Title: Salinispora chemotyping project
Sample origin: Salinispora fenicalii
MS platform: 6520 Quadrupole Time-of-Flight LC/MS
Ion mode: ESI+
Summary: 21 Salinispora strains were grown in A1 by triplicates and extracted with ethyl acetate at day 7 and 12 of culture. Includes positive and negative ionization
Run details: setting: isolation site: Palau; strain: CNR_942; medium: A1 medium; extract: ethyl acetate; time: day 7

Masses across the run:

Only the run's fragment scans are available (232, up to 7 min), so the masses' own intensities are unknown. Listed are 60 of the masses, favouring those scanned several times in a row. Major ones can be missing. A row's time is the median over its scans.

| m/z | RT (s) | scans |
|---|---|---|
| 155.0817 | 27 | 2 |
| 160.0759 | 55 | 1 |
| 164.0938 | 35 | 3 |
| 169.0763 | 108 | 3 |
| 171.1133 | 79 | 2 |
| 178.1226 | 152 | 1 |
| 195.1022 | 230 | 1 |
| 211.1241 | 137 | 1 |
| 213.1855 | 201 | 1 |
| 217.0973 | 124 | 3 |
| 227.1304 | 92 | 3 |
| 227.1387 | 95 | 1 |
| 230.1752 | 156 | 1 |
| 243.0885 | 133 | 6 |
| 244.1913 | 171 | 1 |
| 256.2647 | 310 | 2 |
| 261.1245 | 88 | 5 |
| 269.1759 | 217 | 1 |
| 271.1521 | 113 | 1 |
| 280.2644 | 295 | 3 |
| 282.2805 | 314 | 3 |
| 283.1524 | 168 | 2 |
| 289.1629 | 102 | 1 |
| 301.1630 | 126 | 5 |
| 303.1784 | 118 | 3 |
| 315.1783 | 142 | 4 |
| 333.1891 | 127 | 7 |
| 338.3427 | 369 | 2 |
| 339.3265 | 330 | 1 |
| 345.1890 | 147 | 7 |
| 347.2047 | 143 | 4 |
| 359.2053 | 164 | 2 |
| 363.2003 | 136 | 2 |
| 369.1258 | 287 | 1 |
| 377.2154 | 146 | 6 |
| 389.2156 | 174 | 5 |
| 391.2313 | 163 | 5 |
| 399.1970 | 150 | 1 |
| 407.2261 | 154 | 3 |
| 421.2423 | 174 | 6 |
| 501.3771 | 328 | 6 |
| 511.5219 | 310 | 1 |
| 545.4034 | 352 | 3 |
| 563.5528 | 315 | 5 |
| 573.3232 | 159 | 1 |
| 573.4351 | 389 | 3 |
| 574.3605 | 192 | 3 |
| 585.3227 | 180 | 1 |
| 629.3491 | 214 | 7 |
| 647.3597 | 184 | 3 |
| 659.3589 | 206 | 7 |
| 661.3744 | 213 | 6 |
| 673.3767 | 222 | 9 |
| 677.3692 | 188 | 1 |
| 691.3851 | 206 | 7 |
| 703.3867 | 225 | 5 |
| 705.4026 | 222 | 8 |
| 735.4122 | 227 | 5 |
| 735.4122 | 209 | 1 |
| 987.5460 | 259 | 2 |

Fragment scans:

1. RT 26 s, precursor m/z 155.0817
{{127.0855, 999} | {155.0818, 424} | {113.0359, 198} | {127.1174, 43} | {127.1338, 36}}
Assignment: Ion C7H11N2O2+, likely [M+H]+ of C7H10N2O2; structure open. Estimated probability 0.89.
Candidates for C7H10N2O2 [M+H]+, with the chance of each:
3-propylidenepiperazine-2,5-dione, CCC=C1NC(=O)CNC1=O (11%)
not listed (89%)
Peak assignments:
127.0855 = C6H11N2O+ loss of CO
155.0818 = C7H11N2O2+ (precursor)

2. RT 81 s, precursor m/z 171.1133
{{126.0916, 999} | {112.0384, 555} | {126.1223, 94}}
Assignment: Levetiracetam, CCC(C(N)=O)N1CCCC1=O; C8H14N2O2, [M+H]+. No standard was run. Estimated probability 0.90.
Candidates for C8H14N2O2 [M+H]+, with the chance of each:
Levetiracetam, CCC(C(N)=O)N1CCCC1=O (90%)
not listed (10%)
Peak assignments:
112.0384 = C5H6NO2+ loss of C3H9N
126.0916 = C7H12NO+ loss of CH3NO

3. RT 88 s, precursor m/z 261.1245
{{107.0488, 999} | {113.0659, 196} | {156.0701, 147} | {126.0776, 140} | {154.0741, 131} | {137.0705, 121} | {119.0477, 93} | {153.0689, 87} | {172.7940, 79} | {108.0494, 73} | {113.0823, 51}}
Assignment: cyclo(tyrosyl-prolyl), O=C1NC(Cc2ccc(O)cc2)C(=O)N2CCCC12 or a close isomer (C14H16N2O3, [M+H]+). Estimated probability 0.90.
Peak assignments:
107.0488 = C7H7O+
119.0477 = C8H7O+
137.0705 = C7H9N2O+
153.0689 = C12H9+
154.0741 = C7H10N2O2+•

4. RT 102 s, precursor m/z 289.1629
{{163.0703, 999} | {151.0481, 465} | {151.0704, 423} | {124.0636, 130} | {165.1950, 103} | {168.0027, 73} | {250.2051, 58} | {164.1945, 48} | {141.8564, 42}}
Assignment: Ion C10H21N6O4+, likely [M+H]+ of C10H20N6O4; structure open. This scan alone may not settle the call. Estimated probability 0.75.
Candidates for C10H20N6O4 [M+H]+, with the chance of each:
COCNc1nc(NCOC)nc(N(CO)COC)n1 (24%)
COCN(CO)c1nc(N)nc(N(COC)COC)n1 (16%)
not listed (60%)
Peak assignments:
124.0636 = C6H8N2O+•
151.0481 = C5H5N5O+•
151.0704 = C4H11N2O4+
163.0703 = C5H11N2O4+

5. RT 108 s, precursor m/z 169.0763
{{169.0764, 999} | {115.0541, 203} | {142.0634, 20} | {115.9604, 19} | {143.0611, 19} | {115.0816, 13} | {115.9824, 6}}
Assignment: Ion C11H9N2+, likely [M+H]+ of C11H8N2; structure open. Estimated probability 0.96.
Candidates for C11H8N2 [M+H]+, with the chance of each:
Norharman, c1ccc2c(c1)[nH]c1cnccc12 (18%)
5-Carboline, c1ccc2c(c1)[nH]c1ccncc12 (6%)
Carboline, c1ccc2c(c1)[nH]c1ncccc12 (4%)
not listed (72%)
Peak assignments:
115.0541 = C9H7+ loss of C2H2N2
143.0611 = C9H7N2+ loss of C2H2
169.0764 = C11H9N2+ (precursor)

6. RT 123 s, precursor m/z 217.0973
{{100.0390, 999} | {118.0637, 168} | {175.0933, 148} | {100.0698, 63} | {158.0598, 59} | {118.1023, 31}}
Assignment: Ion C12H13N2O2+, likely [M+H]+ of C12H12N2O2; structure open. Estimated probability 0.94.
Candidates for C12H12N2O2 [M+H]+, with the chance of each:
N-Acetyl-beta-oxotryptamine, CC(=O)NCC(=O)c1c[nH]c2ccccc12 (51%)
C#Cc1ccccc1NC(=O)CNC(C)=O (in silico) (5%)
not listed (44%)
Peak assignments:
100.0390 = C4H6NO2+
118.0637 = C8H8N+ loss of C4H5NO2
158.0598 = C10H8NO+ loss of C2H5NO

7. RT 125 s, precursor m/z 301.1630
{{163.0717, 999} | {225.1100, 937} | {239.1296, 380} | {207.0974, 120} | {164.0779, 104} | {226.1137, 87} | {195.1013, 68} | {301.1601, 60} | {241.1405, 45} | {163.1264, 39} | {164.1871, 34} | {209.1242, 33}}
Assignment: Ion C11H21N6O4+, likely [M+H]+ of C11H20N6O4; structure open. Estimated probability 0.91.
Candidates, with the chance of each:
COCNc1nc(N(CO)COC)nc(N(CO)COC)n1 as [M+H-H2O]+ (18%)
COCNc1nc(NC(C)=O)nc(N(COC)COC)n1 as [M+H]+ (7%)
COCN(CO)c1nc(NCO)nc(N(COC)COC)n1 as [M+H-H2O]+ (6%)
COCNc1nc(N(C)COC)nc(N(C=O)COC)n1 as [M+H]+ (4%)
not listed (65%)
Peak assignments:
207.0974 = C8H11N6O+
225.1100 = C8H13N6O2+ loss of C3H8O2
241.1405 = C9H17N6O2+ loss of C2H4O2
301.1601 = C11H21N6O4+ (precursor)

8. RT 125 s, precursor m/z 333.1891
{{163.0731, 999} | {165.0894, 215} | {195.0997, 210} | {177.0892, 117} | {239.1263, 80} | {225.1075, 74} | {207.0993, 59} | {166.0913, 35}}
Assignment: Ion C12H25N6O5+, likely [M+H]+ of C12H24N6O5; structure open. Estimated probability 0.97.
Candidates for C12H24N6O5 [M+H]+, with the chance of each:
COCN(COC)c1nc(NCO)nc(N(COC)COC)n1 (47%)
COCNc1nc(N(CO)COC)nc(N(COC)COC)n1 (30%)
not listed (23%)
Peak assignments:
163.0731 = C6H7N6+
165.0894 = C8H11N3O+•

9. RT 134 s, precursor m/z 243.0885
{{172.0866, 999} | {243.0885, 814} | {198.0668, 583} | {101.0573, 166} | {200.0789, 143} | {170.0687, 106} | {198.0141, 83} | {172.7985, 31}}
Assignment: Level 2: lumichrome | C12H10N4O2 | [M+H]+ | Cc1cc2nc3[nH]c(=O)[nH]c(=O)c3nc2cc1C.
Peak assignments:
172.0866 = C10H10N3+ loss of C2HNO2
198.0668 = C11H8N3O+ loss of CH3NO
243.0885 = C12H11N4O2+ (precursor)

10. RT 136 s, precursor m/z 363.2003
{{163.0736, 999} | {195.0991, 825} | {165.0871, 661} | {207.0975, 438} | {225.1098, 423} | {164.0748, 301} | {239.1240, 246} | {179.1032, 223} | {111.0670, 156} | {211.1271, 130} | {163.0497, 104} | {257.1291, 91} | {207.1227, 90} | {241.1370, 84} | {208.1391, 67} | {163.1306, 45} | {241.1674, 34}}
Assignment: Ion C13H27N6O6+, likely [M+H]+ of C13H26N6O6; structure open. Estimated probability 0.88.
Candidates for C13H26N6O6 [M+H]+, with the chance of each:
COCN(CO)c1nc(N(CO)COC)nc(N(COC)COC)n1 (47%)
COCN(COC)c1nc(N(CO)CO)nc(N(COC)COC)n1 (21%)
COCN(CO)c1nc(N(COC)COC)nc(N(CO)C(C)O)n1 (3%)
not listed (29%)
Peak assignments:
111.0670 = C4H7N4+
163.0497 = C8H7N2O2+
195.0991 = C7H11N6O+
207.0975 = C7H15N2O5+
208.1391 = C6H18N5O3+
225.1098 = C10H15N3O3+•
239.1240 = C8H19N2O6+

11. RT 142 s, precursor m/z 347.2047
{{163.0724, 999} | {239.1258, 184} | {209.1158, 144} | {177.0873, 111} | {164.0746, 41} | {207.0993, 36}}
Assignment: Tentatively COCNc1nc(N(COC)COC)nc(N(COC)COC)n1 (C13H26N6O5, [M+H]+). Estimated probability 0.69.
Candidates for C13H26N6O5 [M+H]+, with the chance of each:
COCNc1nc(N(COC)COC)nc(N(COC)COC)n1 (69%)
not listed (31%)
Peak assignments:
163.0724 = C6H7N6+
239.1258 = C11H17N3O3+•

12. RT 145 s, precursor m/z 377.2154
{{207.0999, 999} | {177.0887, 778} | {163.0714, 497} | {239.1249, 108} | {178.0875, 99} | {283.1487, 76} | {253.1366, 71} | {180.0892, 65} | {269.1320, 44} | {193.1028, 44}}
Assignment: C14H28N6O6, [M+H]+, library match (level 2). SMILES COCN(CO)c1nc(N(COC)COC)nc(N(COC)COC)n1.
Peak assignments:
177.0887 = C7H9N6+
239.1249 = C8H19N2O6+

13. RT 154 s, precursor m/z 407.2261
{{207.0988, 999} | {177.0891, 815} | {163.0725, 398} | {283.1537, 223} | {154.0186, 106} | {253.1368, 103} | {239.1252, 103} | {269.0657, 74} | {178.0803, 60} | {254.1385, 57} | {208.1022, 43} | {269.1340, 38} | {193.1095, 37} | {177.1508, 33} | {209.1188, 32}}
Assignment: Ion C15H31N6O7+, likely [M+H]+ of C15H30N6O7; structure open. Estimated probability 0.73.
Candidates for C15H30N6O7 [M+H]+, with the chance of each:
COCOCN(COC)c1nc(N(CO)COC)nc(N(COC)COC)n1 (49%)
not listed (51%)
Peak assignments:
163.0725 = C6H7N6+
207.0988 = C8H11N6O+
239.1252 = C11H17N3O3+•
283.1537 = C13H21N3O4+•

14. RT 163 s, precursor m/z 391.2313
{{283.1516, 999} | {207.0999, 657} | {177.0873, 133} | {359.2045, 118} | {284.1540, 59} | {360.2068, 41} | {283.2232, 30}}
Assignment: Level 2: Hexa(methoxymethyl)melamine | C15H30N6O6 | [M+H]+ | COCN(COC)c1nc(N(COC)COC)nc(N(COC)COC)n1.
Peak assignments:
283.1516 = C13H21N3O4+•
359.2045 = C14H27N6O5+ loss of CH4O

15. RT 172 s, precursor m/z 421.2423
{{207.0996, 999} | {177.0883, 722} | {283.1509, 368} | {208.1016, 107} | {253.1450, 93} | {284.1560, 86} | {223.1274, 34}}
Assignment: Likely COCOCN(COC)c1nc(N(COC)COC)nc(N(COC)COC)n1 (C16H32N6O7, [M+H]+). Estimated probability 0.76.
Candidates for C16H32N6O7 [M+H]+, with the chance of each:
COCOCN(COC)c1nc(N(COC)COC)nc(N(COC)COC)n1 (76%)
not listed (24%)
Peak assignments:
177.0883 = C7H9N6+
283.1509 = C10H23N2O7+

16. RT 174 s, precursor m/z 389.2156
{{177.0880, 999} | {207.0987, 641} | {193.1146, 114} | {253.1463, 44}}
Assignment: Ion C15H29N6O6+, likely [M+H]+ of C15H28N6O6; structure open. Estimated probability 0.87.
Candidates for C15H28N6O6 [M+H]+, with the chance of each:
COCN(COC)c1nc(N(COC)COC)nc(N2COC(C)OC2)n1 (10%)
COCN(COC)c1nc(N(COC)COC)nc(N(COC)C(C)=O)n1 (in silico) (3%)
not listed (87%)

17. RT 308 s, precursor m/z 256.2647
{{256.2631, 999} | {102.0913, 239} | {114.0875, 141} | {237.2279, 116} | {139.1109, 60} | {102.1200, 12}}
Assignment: Ion C16H34NO+, likely [M+H]+ of C16H33NO; structure open. Estimated probability 0.72.
Candidates for C16H33NO [M+H]+, with the chance of each:
N-(9-methyldecyl)pentanamide, CCCCC(=O)NCCCCCCCCC(C)C (12%)
N-undecylpentanamide, CCCCCCCCCCCNC(=O)CCCC (5%)
N,N-dimethyltetradecanamide, CCCCCCCCCCCCCC(=O)N(C)C (4%)
not listed (79%)
Peak assignments:
102.0913 = C5H12NO+
139.1109 = C9H15O+
256.2631 = C16H34NO+ (precursor)

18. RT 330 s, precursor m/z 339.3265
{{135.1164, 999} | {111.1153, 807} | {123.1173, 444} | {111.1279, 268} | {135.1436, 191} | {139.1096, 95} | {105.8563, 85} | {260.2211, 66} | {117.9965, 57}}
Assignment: A weak lead: FA 18:1 ester of butanol, C22H42O2, [M+H]+. Estimated probability 0.68.
Peak assignments:
123.1173 = C9H15+
135.1164 = C10H15+

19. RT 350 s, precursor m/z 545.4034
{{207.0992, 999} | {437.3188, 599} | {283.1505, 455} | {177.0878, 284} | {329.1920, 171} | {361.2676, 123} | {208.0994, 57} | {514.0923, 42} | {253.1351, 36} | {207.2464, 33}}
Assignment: Ion C26H53N6O6+, likely [M+H]+ of C26H52N6O6; structure open. Estimated probability 0.79.
Candidates for C26H52N6O6 [M+H]+, with the chance of each:
CCCCCCCCCCCCOCN(COC)c1nc(N(COC)COC)nc(N(COC)COC)n1 (in silico) (22%)
not listed (78%)
Peak assignments:
207.0992 = C8H11N6O+
283.1505 = C11H19N6O3+
329.1920 = C13H25N6O4+
361.2676 = C18H37N2O5+

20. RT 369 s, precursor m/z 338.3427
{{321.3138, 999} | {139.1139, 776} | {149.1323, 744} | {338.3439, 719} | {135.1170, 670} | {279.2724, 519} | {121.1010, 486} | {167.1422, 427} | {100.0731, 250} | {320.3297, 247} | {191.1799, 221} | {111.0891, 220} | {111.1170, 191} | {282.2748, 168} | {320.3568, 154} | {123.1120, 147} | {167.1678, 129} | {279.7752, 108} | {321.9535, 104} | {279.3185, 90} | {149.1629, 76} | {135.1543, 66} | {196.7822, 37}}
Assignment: Ion C22H44NO+, likely [M+H]+ of C22H43NO; structure open. Estimated probability 0.80.
Peak assignments:
111.1170 = C8H15+
121.1010 = C9H13+
135.1170 = C10H15+
149.1323 = C11H17+
167.1422 = C11H19O+
320.3297 = C22H42N+ loss of H2O
321.3138 = C22H41O+ loss of NH3
338.3439 = C22H44NO+ (precursor)

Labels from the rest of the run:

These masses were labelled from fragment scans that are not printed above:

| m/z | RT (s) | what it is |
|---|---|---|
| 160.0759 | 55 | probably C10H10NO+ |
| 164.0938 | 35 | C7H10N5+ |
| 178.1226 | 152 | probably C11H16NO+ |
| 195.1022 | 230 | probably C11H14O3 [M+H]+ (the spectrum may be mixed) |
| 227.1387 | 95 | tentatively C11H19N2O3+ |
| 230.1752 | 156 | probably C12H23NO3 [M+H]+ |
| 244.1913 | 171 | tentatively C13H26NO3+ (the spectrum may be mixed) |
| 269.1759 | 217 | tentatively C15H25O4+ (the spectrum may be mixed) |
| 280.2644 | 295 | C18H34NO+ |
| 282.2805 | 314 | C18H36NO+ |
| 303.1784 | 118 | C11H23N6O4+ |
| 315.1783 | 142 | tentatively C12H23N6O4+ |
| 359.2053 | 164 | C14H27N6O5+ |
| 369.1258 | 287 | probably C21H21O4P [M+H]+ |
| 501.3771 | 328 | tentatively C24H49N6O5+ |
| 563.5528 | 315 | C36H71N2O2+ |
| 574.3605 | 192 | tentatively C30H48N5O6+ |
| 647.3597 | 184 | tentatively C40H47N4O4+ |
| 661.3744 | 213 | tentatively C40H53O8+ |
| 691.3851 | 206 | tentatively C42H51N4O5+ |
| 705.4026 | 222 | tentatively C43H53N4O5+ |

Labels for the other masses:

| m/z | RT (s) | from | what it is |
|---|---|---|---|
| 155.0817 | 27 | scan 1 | probably C7H10N2O2 [M+H]+ |
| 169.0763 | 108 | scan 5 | probably C11H8N2 [M+H]+ |
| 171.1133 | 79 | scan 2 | Levetiracetam, C8H14N2O2 [M+H]+ |
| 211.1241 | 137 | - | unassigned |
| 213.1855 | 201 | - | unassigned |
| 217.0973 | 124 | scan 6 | probably C12H12N2O2 [M+H]+ |
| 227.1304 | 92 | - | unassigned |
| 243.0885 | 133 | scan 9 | putatively lumichrome, C12H10N4O2 [M+H]+ |
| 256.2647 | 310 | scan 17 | probably C16H33NO [M+H]+ |
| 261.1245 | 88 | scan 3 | cyclo(tyrosyl-prolyl) or an isomer, C14H16N2O3 [M+H]+ |
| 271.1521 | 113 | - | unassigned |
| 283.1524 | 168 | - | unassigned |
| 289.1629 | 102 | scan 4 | probably C10H20N6O4 [M+H]+ |
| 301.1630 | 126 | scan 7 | probably C11H20N6O4 [M+H]+ |
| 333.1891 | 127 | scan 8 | probably C12H24N6O5 [M+H]+ |
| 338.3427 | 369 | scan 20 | probably C22H43NO [M+H]+ |
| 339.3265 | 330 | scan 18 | tentatively FA 18:1 ester of butanol, C22H42O2 [M+H]+ |
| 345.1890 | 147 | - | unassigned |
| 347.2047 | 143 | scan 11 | tentatively COCNc1nc(N(COC)COC)nc(N(COC)COC)n1, C13H26N6O5 [M+H]+, usually a lab contaminant |
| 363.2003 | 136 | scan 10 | probably C13H26N6O6 [M+H]+ |
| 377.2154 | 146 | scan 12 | putatively COCN(CO)c1nc(N(COC)COC)nc(N(COC)COC)n1, C14H28N6O6 [M+H]+, usually a lab contaminant |
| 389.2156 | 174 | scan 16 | probably C15H28N6O6 [M+H]+ |
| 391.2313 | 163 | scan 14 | putatively Hexa(methoxymethyl)melamine, C15H30N6O6 [M+H]+, usually a lab contaminant |
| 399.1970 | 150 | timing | probably [M+Na]+ of the molecule that gives 377.2154 (putatively COCN(CO)c1nc(N(COC)COC)nc(N(COC)COC)n1), usually a lab contaminant |
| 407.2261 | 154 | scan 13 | probably C15H30N6O7 [M+H]+ |
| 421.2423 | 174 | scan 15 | likely COCOCN(COC)c1nc(N(COC)COC)nc(N(COC)COC)n1, C16H32N6O7 [M+H]+, usually a lab contaminant |
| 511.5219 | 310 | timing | probably [2M+H]+ of the molecule that gives 256.2647 (C16H33NO) |
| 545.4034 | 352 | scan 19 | probably C26H52N6O6 [M+H]+ |
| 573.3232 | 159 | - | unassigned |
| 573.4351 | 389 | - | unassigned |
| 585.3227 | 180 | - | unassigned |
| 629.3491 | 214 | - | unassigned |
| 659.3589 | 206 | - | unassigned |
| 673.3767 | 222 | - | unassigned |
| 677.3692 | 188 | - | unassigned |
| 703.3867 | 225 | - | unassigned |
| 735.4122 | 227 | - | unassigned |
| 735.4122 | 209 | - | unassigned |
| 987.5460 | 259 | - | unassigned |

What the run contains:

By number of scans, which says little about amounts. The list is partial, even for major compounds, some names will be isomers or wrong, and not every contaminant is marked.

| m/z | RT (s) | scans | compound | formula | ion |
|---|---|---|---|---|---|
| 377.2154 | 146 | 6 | putatively COCN(CO)c1nc(N(COC)COC)nc(N(COC)COC)n1, usually a lab contaminant | C14H28N6O6 | [M+H]+ |
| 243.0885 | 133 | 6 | putatively lumichrome | C12H10N4O2 | [M+H]+ |
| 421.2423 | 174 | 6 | likely COCOCN(COC)c1nc(N(COC)COC)nc(N(COC)COC)n1, usually a lab contaminant | C16H32N6O7 | [M+H]+ |
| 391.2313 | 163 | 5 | putatively Hexa(methoxymethyl)melamine, usually a lab contaminant | C15H30N6O6 | [M+H]+ |
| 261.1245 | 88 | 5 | cyclo(tyrosyl-prolyl) or an isomer | C14H16N2O3 | [M+H]+ |
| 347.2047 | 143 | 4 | tentatively COCNc1nc(N(COC)COC)nc(N(COC)COC)n1, usually a lab contaminant | C13H26N6O5 | [M+H]+ |
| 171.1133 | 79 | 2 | Levetiracetam | C8H14N2O2 | [M+H]+ |
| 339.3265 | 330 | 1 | tentatively FA 18:1 ester of butanol | C22H42O2 | [M+H]+ |